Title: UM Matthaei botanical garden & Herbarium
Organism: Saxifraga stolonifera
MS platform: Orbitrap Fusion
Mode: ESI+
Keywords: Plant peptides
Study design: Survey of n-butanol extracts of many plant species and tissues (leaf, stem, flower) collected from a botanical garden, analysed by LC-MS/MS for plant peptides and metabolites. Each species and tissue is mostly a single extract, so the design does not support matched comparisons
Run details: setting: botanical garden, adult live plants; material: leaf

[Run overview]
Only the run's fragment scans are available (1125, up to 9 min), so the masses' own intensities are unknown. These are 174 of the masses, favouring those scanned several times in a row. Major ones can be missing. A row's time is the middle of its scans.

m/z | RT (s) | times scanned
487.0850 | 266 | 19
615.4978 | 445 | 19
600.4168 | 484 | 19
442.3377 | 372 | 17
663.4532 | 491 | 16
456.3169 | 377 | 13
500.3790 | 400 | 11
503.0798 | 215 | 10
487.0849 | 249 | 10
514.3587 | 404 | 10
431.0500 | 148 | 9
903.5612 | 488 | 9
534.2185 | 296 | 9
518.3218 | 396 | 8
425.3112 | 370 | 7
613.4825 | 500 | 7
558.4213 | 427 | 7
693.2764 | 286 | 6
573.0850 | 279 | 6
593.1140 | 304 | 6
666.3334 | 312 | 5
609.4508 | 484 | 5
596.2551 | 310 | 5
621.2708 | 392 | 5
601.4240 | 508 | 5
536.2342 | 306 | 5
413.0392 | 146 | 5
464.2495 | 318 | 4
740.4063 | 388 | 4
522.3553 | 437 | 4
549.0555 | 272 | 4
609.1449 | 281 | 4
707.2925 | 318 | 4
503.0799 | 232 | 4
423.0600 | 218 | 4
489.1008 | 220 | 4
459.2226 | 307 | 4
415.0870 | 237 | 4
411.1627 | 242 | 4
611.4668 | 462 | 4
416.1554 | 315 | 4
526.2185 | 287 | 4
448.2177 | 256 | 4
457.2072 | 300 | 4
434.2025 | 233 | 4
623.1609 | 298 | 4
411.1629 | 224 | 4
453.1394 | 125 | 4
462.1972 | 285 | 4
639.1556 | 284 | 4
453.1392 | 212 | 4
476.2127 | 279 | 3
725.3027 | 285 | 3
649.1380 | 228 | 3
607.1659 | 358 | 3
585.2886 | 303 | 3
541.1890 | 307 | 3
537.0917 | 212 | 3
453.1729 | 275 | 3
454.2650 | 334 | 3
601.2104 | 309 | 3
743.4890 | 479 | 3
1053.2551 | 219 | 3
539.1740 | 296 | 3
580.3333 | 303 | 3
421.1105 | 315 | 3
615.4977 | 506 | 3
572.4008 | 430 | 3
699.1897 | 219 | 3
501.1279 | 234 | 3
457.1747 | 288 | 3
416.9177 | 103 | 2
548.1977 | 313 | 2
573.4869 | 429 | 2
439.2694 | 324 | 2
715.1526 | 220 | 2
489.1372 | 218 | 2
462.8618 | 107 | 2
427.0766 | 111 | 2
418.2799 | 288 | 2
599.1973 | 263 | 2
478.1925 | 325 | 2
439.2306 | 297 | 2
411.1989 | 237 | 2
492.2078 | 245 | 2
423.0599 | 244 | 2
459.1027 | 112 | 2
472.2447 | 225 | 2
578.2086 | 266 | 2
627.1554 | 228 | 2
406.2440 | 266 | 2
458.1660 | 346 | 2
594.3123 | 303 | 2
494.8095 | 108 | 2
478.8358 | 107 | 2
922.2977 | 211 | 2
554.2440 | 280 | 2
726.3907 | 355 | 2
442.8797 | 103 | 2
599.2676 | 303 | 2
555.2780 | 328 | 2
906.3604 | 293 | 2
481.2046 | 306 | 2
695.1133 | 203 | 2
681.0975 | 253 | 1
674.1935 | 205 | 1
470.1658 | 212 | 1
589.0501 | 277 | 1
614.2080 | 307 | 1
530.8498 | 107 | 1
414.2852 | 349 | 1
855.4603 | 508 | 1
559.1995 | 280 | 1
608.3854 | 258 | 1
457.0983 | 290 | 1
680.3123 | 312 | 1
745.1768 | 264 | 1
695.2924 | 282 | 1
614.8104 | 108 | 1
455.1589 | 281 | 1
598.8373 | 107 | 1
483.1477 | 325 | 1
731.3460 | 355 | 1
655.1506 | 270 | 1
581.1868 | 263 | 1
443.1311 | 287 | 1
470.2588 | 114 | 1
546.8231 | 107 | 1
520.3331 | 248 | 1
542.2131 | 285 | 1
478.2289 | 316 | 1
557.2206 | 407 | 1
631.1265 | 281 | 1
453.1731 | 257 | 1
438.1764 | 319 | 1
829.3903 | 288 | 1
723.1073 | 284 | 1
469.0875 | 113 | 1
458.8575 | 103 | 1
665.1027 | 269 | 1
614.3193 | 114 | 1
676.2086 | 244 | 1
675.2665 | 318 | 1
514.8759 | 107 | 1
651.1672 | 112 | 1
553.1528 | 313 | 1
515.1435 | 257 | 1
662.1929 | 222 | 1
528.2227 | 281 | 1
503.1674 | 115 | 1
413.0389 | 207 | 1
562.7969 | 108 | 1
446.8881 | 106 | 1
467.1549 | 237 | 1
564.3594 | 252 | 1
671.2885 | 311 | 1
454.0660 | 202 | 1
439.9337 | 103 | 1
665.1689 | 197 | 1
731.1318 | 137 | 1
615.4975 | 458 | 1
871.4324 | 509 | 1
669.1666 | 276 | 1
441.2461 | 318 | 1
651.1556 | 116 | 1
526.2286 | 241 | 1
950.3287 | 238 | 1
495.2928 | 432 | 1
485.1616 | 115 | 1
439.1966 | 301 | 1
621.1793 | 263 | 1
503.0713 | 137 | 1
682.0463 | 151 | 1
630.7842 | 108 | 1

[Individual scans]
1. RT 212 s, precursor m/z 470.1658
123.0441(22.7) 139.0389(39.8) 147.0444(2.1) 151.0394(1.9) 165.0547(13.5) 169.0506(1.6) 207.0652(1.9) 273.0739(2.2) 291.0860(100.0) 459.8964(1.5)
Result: [M+NH4]+ of C21H24O11; a weak lead is Catechin 7-O-glucopyranoside, OCC1OC(Oc2cc(O)c3c(c2)OC(c2ccc(O)c(O)c2)C(O)C3)C(O)C(O)C1O or something close to it. Likely class: Flavonoids.
Chance of each structure for C21H24O11 [M+NH4]+:
38% Catechin 7-O-glucopyranoside, OCC1OC(Oc2cc(O)c3c(c2)OC(c2ccc(O)c(O)c2)C(O)C3)C(O)C(O)C1O
11% Catechin 3-O-glucose, OCC1OC(OC2Cc3c(O)cc(O)cc3OC2c2ccc(O)c(O)c2)C(O)C(O)C1O
10% Catechin-5-O-glucoside, OCC1OC(Oc2cc(O)cc3c2CC(O)C(c2ccc(O)c(O)c2)O3)C(O)C(O)C1O
4% Catechin 3'-glucoside, OCC1OC(Oc2cc(C3Oc4cc(O)cc(O)c4CC3O)ccc2O)C(O)C(O)C1O
4% Catechin 4'-O-glucopyranoside, OCC1OC(Oc2ccc(C3Oc4cc(O)cc(O)c4CC3O)cc2O)C(O)C(O)C1O
33% not listed
Peak assignments:
m/z 291.0860 C15H15O6+
m/z 165.0547 C9H9O3+
m/z 139.0389 C7H7O3+
m/z 123.0441 C7H7O2+

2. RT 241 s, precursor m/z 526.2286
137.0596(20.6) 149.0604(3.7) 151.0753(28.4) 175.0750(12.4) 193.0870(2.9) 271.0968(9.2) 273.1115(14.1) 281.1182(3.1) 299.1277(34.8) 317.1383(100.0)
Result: [M+NH4]+ of C25H32O11; a weak lead is 4,7'-Epoxy-3'-methoxy-4',5,9,9'-lignanetetrol 9'-glucoside, COc1cc(C2Oc3c(O)cc(CCCO)cc3C2COC2OC(CO)C(O)C(O)C2O)ccc1O or something close to it.
Chance of each structure for C25H32O11 [M+NH4]+:
28% 4,7'-Epoxy-3'-methoxy-4',5,9,9'-lignanetetrol 9'-glucoside, COc1cc(C2Oc3c(O)cc(CCCO)cc3C2COC2OC(CO)C(O)C(O)C2O)ccc1O
4% Massonianoside D, COc1cc(C2Oc3c(O)cc(CCCO)cc3C2CO)ccc1OC1OC(CO)C(O)C(O)C1O
68% not listed
Peak assignments:
m/z 317.1383 C18H21O5+
m/z 299.1277 C18H19O4+
m/z 271.0968 C16H15O4+
m/z 175.0750 C11H11O2+
m/z 151.0753 C9H11O2+
m/z 137.0596 C8H9O2+

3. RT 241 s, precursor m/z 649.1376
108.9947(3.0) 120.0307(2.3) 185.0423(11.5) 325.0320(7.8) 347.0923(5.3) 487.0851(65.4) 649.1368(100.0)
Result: [M+Na]+ of C27H30O17; a weak lead is q-Gal-glu, O=c1c(OC2OC(CO)C(O)C(O)C2O)c(-c2ccc(O)c(O)c2)oc2cc(OC3OC(CO)C(O)C(O)C3O)cc(O)c12 or something close to it. Likely class: Flavonoids.
Chance of each structure for C27H30O17 [M+Na]+:
10% q-Gal-glu, O=c1c(OC2OC(CO)C(O)C(O)C2O)c(-c2ccc(O)c(O)c2)oc2cc(OC3OC(CO)C(O)C(O)C3O)cc(O)c12
90% not listed
Peak assignments:
m/z 649.1368 C27H30NaO17+ (precursor)
m/z 487.0851 C21H20NaO12+
m/z 347.0923 C21H15O5+
m/z 325.0320 C15H10NaO7+
m/z 185.0423 C6H10NaO5+

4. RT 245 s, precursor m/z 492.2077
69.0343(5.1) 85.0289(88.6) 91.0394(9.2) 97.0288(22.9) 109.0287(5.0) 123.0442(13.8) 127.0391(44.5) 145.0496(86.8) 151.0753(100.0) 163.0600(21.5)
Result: Likely C=CCc1ccc(OC2OC(COC3OC(CO)C(O)C(O)C3O)C(O)C(O)C2O)c(O)c1 or a close isomer (C21H30O12, [M+NH4]+).
Peak assignments:
m/z 163.0600 C6H11O5+
m/z 151.0753 C9H11O2+
m/z 145.0496 C6H9O4+
m/z 127.0391 C6H7O3+
m/z 123.0442 C7H7O2+
m/z 109.0287 C6H5O2+
m/z 97.0288 C5H5O2+
m/z 91.0394 C3H7O3+
m/z 85.0289 C4H5O2+
m/z 69.0343 C4H5O+

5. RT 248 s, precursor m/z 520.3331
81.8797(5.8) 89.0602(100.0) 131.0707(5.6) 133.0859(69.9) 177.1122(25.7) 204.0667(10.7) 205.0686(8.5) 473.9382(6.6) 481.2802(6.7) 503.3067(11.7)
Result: Tentative: undecaethylene glycol (C22H46O12, [M+NH4]+), OCCOCCOCCOCCOCCOCCOCCOCCOCCOCCOCCO, or a close isomer.
Peak assignments:
m/z 503.3067 C22H47O12+
m/z 177.1122 C8H17O4+
m/z 133.0859 C6H13O3+
m/z 131.0707 C6H11O3+
m/z 89.0602 C4H9O2+

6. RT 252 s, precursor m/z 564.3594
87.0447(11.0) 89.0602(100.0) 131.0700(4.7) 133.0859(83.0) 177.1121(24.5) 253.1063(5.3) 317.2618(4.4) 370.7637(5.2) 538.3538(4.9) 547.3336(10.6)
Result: Formula C24H50O13, ion [M+NH4]+. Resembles dodecaethylene glycol (OCCOCCOCCOCCOCCOCCOCCOCCOCCOCCOCCOCCO) but not peak for peak; possibly an isomer. Belongs to Organic oxygen compounds / Organooxygen compounds.
Peak assignments:
m/z 547.3336 C24H51O13+
m/z 177.1121 C8H17O4+
m/z 133.0859 C6H13O3+
m/z 131.0700 C6H11O3+
m/z 89.0602 C4H9O2+
m/z 87.0447 C4H7O2+

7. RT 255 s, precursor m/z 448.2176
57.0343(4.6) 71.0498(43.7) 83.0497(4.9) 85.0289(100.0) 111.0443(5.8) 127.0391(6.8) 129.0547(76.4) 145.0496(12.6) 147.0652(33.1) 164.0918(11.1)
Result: [M+NH4]+ of C20H30O10; a weak lead is CC1OC(OC2C(O)C(CO)OC(OCCc3ccccc3)C2O)C(O)C(O)C1O or something close to it.
Peak assignments:
m/z 164.0918 C6H14NO4+
m/z 147.0652 C6H11O4+
m/z 145.0496 C6H9O4+
m/z 129.0547 C6H9O3+
m/z 127.0391 C6H7O3+
m/z 111.0443 C6H7O2+
m/z 85.0289 C4H5O2+
m/z 83.0497 C5H7O+
m/z 71.0498 C4H7O+
m/z 57.0343 C3H5O+

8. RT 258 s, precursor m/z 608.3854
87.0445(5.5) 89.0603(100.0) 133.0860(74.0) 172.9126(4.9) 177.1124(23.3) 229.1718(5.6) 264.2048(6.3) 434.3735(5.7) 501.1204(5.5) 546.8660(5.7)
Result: HO-PEG13-OH, OCCOCCOCCOCCOCCOCCOCCOCCOCCOCCOCCOCCOCCO; C26H54O14, [M+NH4]+. No standard was run. Likely class: Organooxygen compounds.
Chance of each structure for C26H54O14 [M+NH4]+:
95% HO-PEG13-OH, OCCOCCOCCOCCOCCOCCOCCOCCOCCOCCOCCOCCOCCO
5% not listed
Peak assignments:
m/z 177.1124 C8H17O4+
m/z 133.0860 C6H13O3+
m/z 89.0603 C4H9O2+
m/z 87.0445 C4H7O2+

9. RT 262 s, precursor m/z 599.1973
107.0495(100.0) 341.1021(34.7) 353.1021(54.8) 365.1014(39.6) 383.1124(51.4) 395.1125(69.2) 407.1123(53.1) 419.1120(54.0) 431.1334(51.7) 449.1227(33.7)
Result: [M+H]+ of C27H34O15, probably Phloretin + C-Hex, C-Hex, O=C(CCc1ccc(O)cc1)c1c(O)c(C2OC(CO)C(O)C(O)C2O)c(O)c(C2OC(CO)C(O)C(O)C2O)c1O.

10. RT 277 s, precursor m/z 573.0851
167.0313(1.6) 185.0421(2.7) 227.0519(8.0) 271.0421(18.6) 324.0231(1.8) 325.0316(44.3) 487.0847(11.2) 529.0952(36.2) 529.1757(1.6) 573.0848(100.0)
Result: [M+Na]+ of C24H22O15. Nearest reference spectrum Quercetin 3-O-malonylglucoside, O=C(O)CC(=O)OCC1OC(Oc2c(-c3ccc(O)c(O)c3)oc3cc(O)cc(O)c3c2=O)C(O)C(O)C1O; the fit is partial, so an isomer is as likely.
Peak assignments:
m/z 573.0848 C24H22NaO15+ (precursor)
m/z 529.0952 C23H22NaO13+
m/z 487.0847 C21H20NaO12+
m/z 325.0316 C15H10NaO7+
m/z 271.0421 C9H12NaO8+
m/z 185.0421 C6H10NaO5+
m/z 167.0313 C6H8NaO4+

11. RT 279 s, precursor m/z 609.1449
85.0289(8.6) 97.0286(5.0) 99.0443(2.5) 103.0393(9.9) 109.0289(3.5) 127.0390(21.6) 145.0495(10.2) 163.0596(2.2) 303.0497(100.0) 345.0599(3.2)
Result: [M+H]+ of C27H28O16; a weak lead is CC(O)(CC(=O)O)CC(=O)OCC1OC(Oc2c(-c3ccc(O)c(O)c3)oc3cc(O)cc(O)c3c2=O)C(O)C(O)C1O or something close to it.
Chance of each structure for C27H28O16 [M+H]+:
34% CC(O)(CC(=O)O)CC(=O)OCC1OC(Oc2c(-c3ccc(O)c(O)c3)oc3cc(O)cc(O)c3c2=O)C(O)C(O)C1O
66% not listed
Peak assignments:
m/z 303.0497 C15H11O7+
m/z 145.0495 C6H9O4+
m/z 127.0390 C6H7O3+
m/z 103.0393 C4H7O3+
m/z 97.0286 C5H5O2+
m/z 85.0289 C4H5O2+

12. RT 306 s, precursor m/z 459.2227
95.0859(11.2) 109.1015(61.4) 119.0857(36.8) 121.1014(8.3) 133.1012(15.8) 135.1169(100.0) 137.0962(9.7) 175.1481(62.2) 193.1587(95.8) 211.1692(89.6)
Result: [M+H]+ of C22H34O10; a weak lead is CC1=CC(=O)CC(C)(C)C1CCC(C)OC1OC(COC(=O)CC(=O)O)C(O)C(O)C1O or something close to it. Likely class: Fatty Acyls.
Peak assignments:
m/z 211.1692 C13H23O2+
m/z 193.1587 C13H21O+
m/z 175.1481 C13H19+
m/z 137.0962 C9H13O+
m/z 135.1169 C10H15+
m/z 133.1012 C10H13+
m/z 121.1014 C9H13+
m/z 119.0857 C9H11+
m/z 109.1015 C8H13+
m/z 95.0859 C7H11+

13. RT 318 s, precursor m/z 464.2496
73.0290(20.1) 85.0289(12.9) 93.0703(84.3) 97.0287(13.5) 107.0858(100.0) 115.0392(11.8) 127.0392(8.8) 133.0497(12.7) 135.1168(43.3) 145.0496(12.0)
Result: Level 3: C21H34O10 | [M+NH4]+ | CC1(C)C2CC=C(COC3OC(COC4OCC(O)(CO)C4O)C(O)C(O)C3O)C1C2 or isomer The spectrum does not separate it from [(1S,5R)-6,6-Dimethylbicyclo[3.1.1]hept-2-en-2-yl]methyl 6-O-alpha-L-arabinopyranosyl-beta-D-glucopyranoside (CC1(C)C2CC=C(COC3OC(COC4OCC(O)C(O)C4O)C(O)C(O)C3O)C1C2).
Peak assignments:
m/z 145.0496 C6H9O4+
m/z 135.1168 C10H15+
m/z 133.0497 C5H9O4+
m/z 127.0392 C6H7O3+
m/z 115.0392 C5H7O3+
m/z 107.0858 C8H11+
m/z 97.0287 C5H5O2+
m/z 93.0703 C7H9+
m/z 85.0289 C4H5O2+
m/z 73.0290 C3H5O2+

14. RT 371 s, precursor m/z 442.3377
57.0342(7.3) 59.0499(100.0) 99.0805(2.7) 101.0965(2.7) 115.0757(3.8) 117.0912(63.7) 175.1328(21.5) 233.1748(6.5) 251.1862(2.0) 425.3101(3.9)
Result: [M+NH4]+ of C21H44O8, probably PPG (7), CC(O)COC(C)COC(C)COC(C)COC(C)COC(C)COC(C)CO. Likely class: Organooxygen compounds.
Chance of each structure for C21H44O8 [M+NH4]+:
86% PPG (7), CC(O)COC(C)COC(C)COC(C)COC(C)COC(C)COC(C)CO
3% CC(O)COCC(C)OCC(C)OCC(C)OCC(C)OCC(C)OCC(C)O
11% not listed
Peak assignments:
m/z 233.1748 C12H25O4+
m/z 175.1328 C9H19O3+
m/z 117.0912 C6H13O2+
m/z 59.0499 C3H7O+
m/z 57.0342 C3H5O+

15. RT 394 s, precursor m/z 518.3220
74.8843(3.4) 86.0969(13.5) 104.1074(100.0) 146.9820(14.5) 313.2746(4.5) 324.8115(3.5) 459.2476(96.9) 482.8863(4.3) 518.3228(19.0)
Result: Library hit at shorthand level: LPC 16:0 | C24H50NO7P | [M+Na]+. Class: lysophosphatidylcholine.
Peak assignments:
m/z 518.3228 C24H50NNaO7P+ (precursor)
m/z 459.2476 C21H41NaO7P+
m/z 313.2746 C19H37O3+
m/z 146.9820 C2H5NaO4P+
m/z 104.1074 C5H14NO+
m/z 86.0969 C5H12N+

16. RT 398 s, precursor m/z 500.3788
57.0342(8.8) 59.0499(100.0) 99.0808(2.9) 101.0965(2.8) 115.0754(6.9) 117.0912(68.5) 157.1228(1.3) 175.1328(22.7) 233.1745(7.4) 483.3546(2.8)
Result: [M+NH4]+ of C24H50O9, probably PPG (8), CC(O)COC(C)COC(C)COC(C)COC(C)COC(C)COC(C)COC(C)CO. Likely class: Organooxygen compounds.
Chance of each structure for C24H50O9 [M+NH4]+:
72% PPG (8), CC(O)COC(C)COC(C)COC(C)COC(C)COC(C)COC(C)COC(C)CO
6% CC(O)COC(C)COC(C)COC(C)COCC(C)OCC(C)OCC(C)OCC(C)O
22% not listed
Peak assignments:
m/z 233.1745 C12H25O4+
m/z 175.1328 C9H19O3+
m/z 117.0912 C6H13O2+
m/z 115.0754 C6H11O2+
m/z 59.0499 C3H7O+
m/z 57.0342 C3H5O+

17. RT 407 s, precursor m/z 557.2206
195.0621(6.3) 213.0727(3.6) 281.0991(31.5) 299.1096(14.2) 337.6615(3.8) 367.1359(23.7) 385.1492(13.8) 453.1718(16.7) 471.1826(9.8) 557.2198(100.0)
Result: [M+Na]+ of C24H38O13, probably CC(O)CC(=O)OC(C)CC(=O)OC(C)CC(=O)OC(C)CC(=O)OC(C)CC(=O)OC(C)CC(=O)O.
Chance of each structure for C24H38O13 [M+Na]+:
78% CC(O)CC(=O)OC(C)CC(=O)OC(C)CC(=O)OC(C)CC(=O)OC(C)CC(=O)OC(C)CC(=O)O
22% not listed
Peak assignments:
m/z 557.2198 C24H38NaO13+ (precursor)
m/z 385.1492 C18H25O9+
m/z 367.1359 C16H24NaO8+
m/z 281.0991 C12H18NaO6+

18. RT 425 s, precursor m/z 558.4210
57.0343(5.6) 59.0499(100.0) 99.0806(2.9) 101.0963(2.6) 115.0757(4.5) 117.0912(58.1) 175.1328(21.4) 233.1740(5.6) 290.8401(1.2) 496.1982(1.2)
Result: PPG (9), CC(O)COC(C)COC(C)COC(C)COC(C)COC(C)COC(C)COC(C)COC(C)CO; C27H56O10, [M+NH4]+. No standard was run. Likely class: Organooxygen compounds.
Chance of each structure for C27H56O10 [M+NH4]+:
97% PPG (9), CC(O)COC(C)COC(C)COC(C)COC(C)COC(C)COC(C)COC(C)COC(C)CO
3% not listed
Peak assignments:
m/z 175.1328 C9H19O3+
m/z 117.0912 C6H13O2+
m/z 115.0757 C6H11O2+
m/z 59.0499 C3H7O+
m/z 57.0343 C3H5O+

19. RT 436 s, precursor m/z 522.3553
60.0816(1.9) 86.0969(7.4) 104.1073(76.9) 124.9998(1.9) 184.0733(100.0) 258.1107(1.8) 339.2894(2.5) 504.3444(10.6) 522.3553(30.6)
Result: Fragments are those of a lysophosphatidylcholine. Mass fits LPC 18:1, C26H52NO7P, as [M+H]+. The chain is known only by its carbons and double bonds.
Peak assignments:
m/z 522.3553 C26H53NO7P+ (precursor)
m/z 504.3444 C26H51NO6P+
m/z 184.0733 C5H15NO4P+
m/z 104.1073 C5H14NO+
m/z 86.0969 C5H12N+

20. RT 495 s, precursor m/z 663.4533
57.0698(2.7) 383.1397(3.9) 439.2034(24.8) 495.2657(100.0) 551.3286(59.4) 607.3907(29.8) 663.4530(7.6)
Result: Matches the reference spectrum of Tris(2,4-di-tert-butylphenyl)phosphate. Formula C42H63O4P, ion [M+H]+, structure CC(C)(C)c1ccc(OP(=O)(Oc2ccc(C(C)(C)C)cc2C(C)(C)C)Oc2ccc(C(C)(C)C)cc2C(C)(C)C)c(C(C)(C)C)c1. Class: Organic acids and derivatives > Organic phosphoric acids and derivatives.
Peak assignments:
m/z 663.4530 C42H64O4P+ (precursor)
m/z 607.3907 C38H56O4P+
m/z 551.3286 C34H48O4P+
m/z 495.2657 C30H40O4P+
m/z 439.2034 C26H32O4P+

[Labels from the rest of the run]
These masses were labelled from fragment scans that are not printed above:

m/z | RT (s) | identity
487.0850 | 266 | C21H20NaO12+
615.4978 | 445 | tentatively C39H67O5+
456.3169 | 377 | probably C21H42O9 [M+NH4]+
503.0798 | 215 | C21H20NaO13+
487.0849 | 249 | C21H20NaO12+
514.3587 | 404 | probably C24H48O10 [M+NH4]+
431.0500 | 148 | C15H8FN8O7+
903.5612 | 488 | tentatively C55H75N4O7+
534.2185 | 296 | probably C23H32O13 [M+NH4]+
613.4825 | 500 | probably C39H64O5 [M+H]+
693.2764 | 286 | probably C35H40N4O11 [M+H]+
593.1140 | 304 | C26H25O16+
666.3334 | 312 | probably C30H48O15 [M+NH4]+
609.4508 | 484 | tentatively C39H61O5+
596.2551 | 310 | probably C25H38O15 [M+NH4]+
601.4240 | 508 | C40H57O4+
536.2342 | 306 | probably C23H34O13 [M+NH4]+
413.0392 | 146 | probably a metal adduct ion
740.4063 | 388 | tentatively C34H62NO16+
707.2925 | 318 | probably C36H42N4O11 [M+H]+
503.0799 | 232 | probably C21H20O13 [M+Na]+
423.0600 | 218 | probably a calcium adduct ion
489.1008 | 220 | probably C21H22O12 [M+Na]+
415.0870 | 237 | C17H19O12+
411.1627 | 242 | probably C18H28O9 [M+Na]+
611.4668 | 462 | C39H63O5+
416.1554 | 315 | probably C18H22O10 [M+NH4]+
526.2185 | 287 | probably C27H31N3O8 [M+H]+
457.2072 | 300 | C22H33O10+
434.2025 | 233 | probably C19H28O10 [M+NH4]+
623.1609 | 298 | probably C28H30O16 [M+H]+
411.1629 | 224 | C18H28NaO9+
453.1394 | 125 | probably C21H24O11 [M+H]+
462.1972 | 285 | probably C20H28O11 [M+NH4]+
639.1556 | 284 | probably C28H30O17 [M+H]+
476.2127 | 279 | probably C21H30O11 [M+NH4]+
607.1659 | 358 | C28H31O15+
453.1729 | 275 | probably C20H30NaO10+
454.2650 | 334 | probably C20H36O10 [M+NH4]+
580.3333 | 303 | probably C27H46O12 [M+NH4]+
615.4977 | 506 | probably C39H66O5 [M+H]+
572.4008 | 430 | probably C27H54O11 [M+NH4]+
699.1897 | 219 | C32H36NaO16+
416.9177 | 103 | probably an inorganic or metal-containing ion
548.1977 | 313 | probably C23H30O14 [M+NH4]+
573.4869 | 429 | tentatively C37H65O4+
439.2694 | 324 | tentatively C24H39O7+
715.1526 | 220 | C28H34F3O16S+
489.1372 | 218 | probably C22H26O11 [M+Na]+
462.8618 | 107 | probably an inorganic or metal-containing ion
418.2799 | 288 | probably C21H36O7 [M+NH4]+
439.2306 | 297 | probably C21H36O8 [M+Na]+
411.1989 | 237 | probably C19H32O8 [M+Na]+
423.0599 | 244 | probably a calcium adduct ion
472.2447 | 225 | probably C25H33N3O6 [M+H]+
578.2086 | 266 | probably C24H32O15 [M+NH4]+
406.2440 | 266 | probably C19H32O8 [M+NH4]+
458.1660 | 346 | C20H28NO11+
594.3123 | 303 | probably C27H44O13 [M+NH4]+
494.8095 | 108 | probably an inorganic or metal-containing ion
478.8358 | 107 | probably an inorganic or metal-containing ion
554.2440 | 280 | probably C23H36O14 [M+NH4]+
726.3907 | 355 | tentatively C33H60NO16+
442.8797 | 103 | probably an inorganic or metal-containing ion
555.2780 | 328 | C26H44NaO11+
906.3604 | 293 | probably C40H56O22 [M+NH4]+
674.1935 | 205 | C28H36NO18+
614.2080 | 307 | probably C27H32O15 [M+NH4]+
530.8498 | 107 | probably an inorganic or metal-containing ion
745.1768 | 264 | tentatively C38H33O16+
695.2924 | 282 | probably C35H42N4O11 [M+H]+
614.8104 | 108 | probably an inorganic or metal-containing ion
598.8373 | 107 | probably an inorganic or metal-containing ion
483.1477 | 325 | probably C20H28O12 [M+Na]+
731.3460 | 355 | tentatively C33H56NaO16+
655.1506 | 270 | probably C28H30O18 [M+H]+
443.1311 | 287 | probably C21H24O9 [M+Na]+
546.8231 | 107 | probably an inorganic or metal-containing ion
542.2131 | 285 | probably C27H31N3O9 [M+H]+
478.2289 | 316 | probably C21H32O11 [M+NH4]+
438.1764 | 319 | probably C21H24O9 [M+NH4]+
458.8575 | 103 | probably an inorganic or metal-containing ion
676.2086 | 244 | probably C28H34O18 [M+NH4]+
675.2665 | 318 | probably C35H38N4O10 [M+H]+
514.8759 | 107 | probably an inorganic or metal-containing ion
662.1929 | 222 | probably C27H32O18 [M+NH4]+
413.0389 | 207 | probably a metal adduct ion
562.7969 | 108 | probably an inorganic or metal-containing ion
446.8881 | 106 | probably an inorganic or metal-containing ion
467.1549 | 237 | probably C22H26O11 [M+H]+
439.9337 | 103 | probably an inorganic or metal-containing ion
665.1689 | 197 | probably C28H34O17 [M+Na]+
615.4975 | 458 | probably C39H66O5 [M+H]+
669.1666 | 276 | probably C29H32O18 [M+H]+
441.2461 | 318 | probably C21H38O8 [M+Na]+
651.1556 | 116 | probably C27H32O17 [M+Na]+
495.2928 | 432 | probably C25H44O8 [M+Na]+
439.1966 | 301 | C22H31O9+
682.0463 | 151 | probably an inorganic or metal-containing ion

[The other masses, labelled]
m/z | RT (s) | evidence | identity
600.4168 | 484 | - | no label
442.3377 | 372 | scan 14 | likely PPG (7), C21H44O8 [M+NH4]+, usually a lab contaminant
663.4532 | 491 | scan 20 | putatively Tris(2,4-di-tert-butylphenyl)phosphate, C42H63O4P [M+H]+, usually a lab contaminant
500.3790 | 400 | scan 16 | likely PPG (8), C24H50O9 [M+NH4]+, usually a lab contaminant
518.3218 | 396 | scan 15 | putatively LPC 16:0, C24H50NO7P [M+Na]+
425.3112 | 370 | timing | probably [M+H]+ of the molecule that gives 442.3377 (likely PPG (7)), usually a lab contaminant
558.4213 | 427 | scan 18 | PPG (9), C27H56O10 [M+NH4]+, usually a lab contaminant
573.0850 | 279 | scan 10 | tentatively Quercetin 3-O-malonylglucoside or an isomer, C24H22O15 [M+Na]+
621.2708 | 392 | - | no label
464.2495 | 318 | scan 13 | tentatively CC1(C)C2CC=C(COC3OC(COC4OCC(O)(CO)C4O)C(O)C(O)C3O)C1C2 or an isomer, C21H34O10 [M+NH4]+
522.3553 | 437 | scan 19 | LPC 18:1, C26H52NO7P [M+H]+
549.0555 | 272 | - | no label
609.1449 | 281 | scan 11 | tentatively CC(O)(CC(=O)O)CC(=O)OCC1OC(Oc2c(-c3ccc(O)c(O)c3)oc3cc(O)cc(O)c3c2=O)C(O)C(O)C1O or an isomer, C27H28O16 [M+H]+
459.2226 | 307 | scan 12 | tentatively CC1=CC(=O)CC(C)(C)C1CCC(C)OC1OC(COC(=O)CC(=O)O)C(O)C(O)C1O or an isomer, C22H34O10 [M+H]+
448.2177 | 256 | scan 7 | tentatively CC1OC(OC2C(O)C(CO)OC(OCCc3ccccc3)C2O)C(O)C(O)C1O or an isomer, C20H30O10 [M+NH4]+
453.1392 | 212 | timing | probably [M+H]+ of the molecule that gives 470.1658 (tentatively Catechin 7-O-glucopyranoside or an isomer)
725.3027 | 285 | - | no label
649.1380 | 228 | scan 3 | tentatively q-Gal-glu or an isomer, C27H30O17 [M+Na]+
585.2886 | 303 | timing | probably [M+Na]+ of the molecule that gives 580.3333 (C27H46O12)
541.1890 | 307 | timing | probably [M+Na]+ of the molecule that gives 536.2342 (C23H34O13)
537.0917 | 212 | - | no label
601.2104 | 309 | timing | probably [M+Na]+ of the molecule that gives 596.2551 (C25H38O15)
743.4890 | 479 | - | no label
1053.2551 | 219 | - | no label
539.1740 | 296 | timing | probably [M+Na]+ of the molecule that gives 534.2185 (C23H32O13)
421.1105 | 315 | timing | probably [M+Na]+ of the molecule that gives 416.1554 (C18H22O10)
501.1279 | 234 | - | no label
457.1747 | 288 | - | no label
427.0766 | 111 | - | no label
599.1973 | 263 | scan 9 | likely Phloretin + C-Hex, C-Hex, C27H34O15 [M+H]+
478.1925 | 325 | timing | probably [M+NH4]+ of the molecule that gives 483.1477 (C20H28O12)
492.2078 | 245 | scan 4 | likely C=CCc1ccc(OC2OC(COC3OC(CO)C(O)C(O)C3O)C(O)C(O)C2O)c(O)c1 or an isomer, C21H30O12 [M+NH4]+
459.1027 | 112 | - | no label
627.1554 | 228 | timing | probably [M+H]+ of the molecule that gives 649.1380 (tentatively q-Gal-glu or an isomer)
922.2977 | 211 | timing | probably [2M+NH4]+ of the molecule that gives 470.1658 (tentatively Catechin 7-O-glucopyranoside or an isomer)
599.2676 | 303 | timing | probably [M+Na]+ of the molecule that gives 594.3123 (C27H44O13)
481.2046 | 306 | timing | probably [M+Na]+ of the molecule that gives 459.2226 (C22H34O10)
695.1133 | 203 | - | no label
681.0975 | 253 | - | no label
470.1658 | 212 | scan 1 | tentatively Catechin 7-O-glucopyranoside or an isomer, C21H24O11 [M+NH4]+
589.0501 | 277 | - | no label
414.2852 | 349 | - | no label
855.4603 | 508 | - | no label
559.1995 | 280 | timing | probably [M+Na]+ of the molecule that gives 554.2440 (C23H36O14)
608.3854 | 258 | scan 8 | HO-PEG13-OH, C26H54O14 [M+NH4]+, usually a lab contaminant
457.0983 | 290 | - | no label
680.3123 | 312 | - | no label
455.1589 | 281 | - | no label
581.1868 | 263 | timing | probably [M+H-H2O]+ of the molecule that gives 599.1973 (likely Phloretin + C-Hex, C-Hex)
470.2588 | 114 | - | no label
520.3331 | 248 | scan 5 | tentatively undecaethylene glycol or an isomer, C22H46O12 [M+NH4]+, usually a lab contaminant
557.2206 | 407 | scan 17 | likely CC(O)CC(=O)OC(C)CC(=O)OC(C)CC(=O)OC(C)CC(=O)OC(C)CC(=O)OC(C)CC(=O)O, C24H38O13 [M+Na]+, usually a lab contaminant
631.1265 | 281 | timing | probably [M+Na]+ of the molecule that gives 609.1449 (C27H28O16)
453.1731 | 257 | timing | probably [M+Na]+ of the molecule that gives 448.2177 (C20H30O10)
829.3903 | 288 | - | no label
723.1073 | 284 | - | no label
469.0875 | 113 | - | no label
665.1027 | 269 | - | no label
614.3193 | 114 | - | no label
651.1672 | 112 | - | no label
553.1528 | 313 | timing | probably [M+Na]+ of the molecule that gives 548.1977 (C23H30O14)
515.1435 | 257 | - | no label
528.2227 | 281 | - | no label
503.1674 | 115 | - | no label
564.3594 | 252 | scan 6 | tentatively dodecaethylene glycol or an isomer, C24H50O13 [M+NH4]+, usually a lab contaminant
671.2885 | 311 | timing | probably [M+Na]+ of the molecule that gives 666.3334 (C30H48O15)
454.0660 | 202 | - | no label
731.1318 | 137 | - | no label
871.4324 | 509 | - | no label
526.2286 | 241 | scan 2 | tentatively 4,7'-Epoxy-3'-methoxy-4',5,9,9'-lignanetetrol 9'-glucoside or an isomer, C25H32O11 [M+NH4]+
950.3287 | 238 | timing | probably [2M+NH4]+ of the molecule that gives 467.1549 (C22H26O11)
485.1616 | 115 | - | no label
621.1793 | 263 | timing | probably [M+Na]+ of the molecule that gives 599.1973 (likely Phloretin + C-Hex, C-Hex)
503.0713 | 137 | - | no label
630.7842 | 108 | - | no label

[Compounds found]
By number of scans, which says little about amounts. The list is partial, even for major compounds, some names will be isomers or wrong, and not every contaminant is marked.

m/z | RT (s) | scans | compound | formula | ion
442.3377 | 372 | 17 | likely PPG (7), usually a lab contaminant | C21H44O8 | [M+NH4]+
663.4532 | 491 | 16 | putatively Tris(2,4-di-tert-butylphenyl)phosphate, usually a lab contaminant | C42H63O4P | [M+H]+
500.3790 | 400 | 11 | likely PPG (8), usually a lab contaminant | C24H50O9 | [M+NH4]+
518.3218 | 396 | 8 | putatively LPC 16:0 | C24H50NO7P | [M+Na]+
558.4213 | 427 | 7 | PPG (9), usually a lab contaminant | C27H56O10 | [M+NH4]+
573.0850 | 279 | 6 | tentatively Quercetin 3-O-malonylglucoside or an isomer | C24H22O15 | [M+Na]+
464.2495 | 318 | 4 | tentatively CC1(C)C2CC=C(COC3OC(COC4OCC(O)(CO)C4O)C(O)C(O)C3O)C1C2 or an isomer | C21H34O10 | [M+NH4]+
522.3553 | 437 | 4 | LPC 18:1 | C26H52NO7P | [M+H]+
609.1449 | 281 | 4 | tentatively CC(O)(CC(=O)O)CC(=O)OCC1OC(Oc2c(-c3ccc(O)c(O)c3)oc3cc(O)cc(O)c3c2=O)C(O)C(O)C1O or an isomer | C27H28O16 | [M+H]+
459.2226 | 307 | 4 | tentatively CC1=CC(=O)CC(C)(C)C1CCC(C)OC1OC(COC(=O)CC(=O)O)C(O)C(O)C1O or an isomer | C22H34O10 | [M+H]+
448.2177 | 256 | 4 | tentatively CC1OC(OC2C(O)C(CO)OC(OCCc3ccccc3)C2O)C(O)C(O)C1O or an isomer | C20H30O10 | [M+NH4]+
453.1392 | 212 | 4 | tentatively Catechin 7-O-glucopyranoside or an isomer | C21H24O11 | probably [M+H]+
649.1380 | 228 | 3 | tentatively q-Gal-glu or an isomer | C27H30O17 | [M+Na]+
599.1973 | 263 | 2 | likely Phloretin + C-Hex, C-Hex | C27H34O15 | [M+H]+
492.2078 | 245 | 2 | likely C=CCc1ccc(OC2OC(COC3OC(CO)C(O)C(O)C3O)C(O)C(O)C2O)c(O)c1 or an isomer | C21H30O12 | [M+NH4]+
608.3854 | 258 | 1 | HO-PEG13-OH, usually a lab contaminant | C26H54O14 | [M+NH4]+
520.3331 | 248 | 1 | tentatively undecaethylene glycol or an isomer, usually a lab contaminant | C22H46O12 | [M+NH4]+
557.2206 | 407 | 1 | likely CC(O)CC(=O)OC(C)CC(=O)OC(C)CC(=O)OC(C)CC(=O)OC(C)CC(=O)OC(C)CC(=O)O, usually a lab contaminant | C24H38O13 | [M+Na]+
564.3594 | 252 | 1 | tentatively dodecaethylene glycol or an isomer, usually a lab contaminant | C24H50O13 | [M+NH4]+
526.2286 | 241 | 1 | tentatively 4,7'-Epoxy-3'-methoxy-4',5,9,9'-lignanetetrol 9'-glucoside or an isomer | C25H32O11 | [M+NH4]+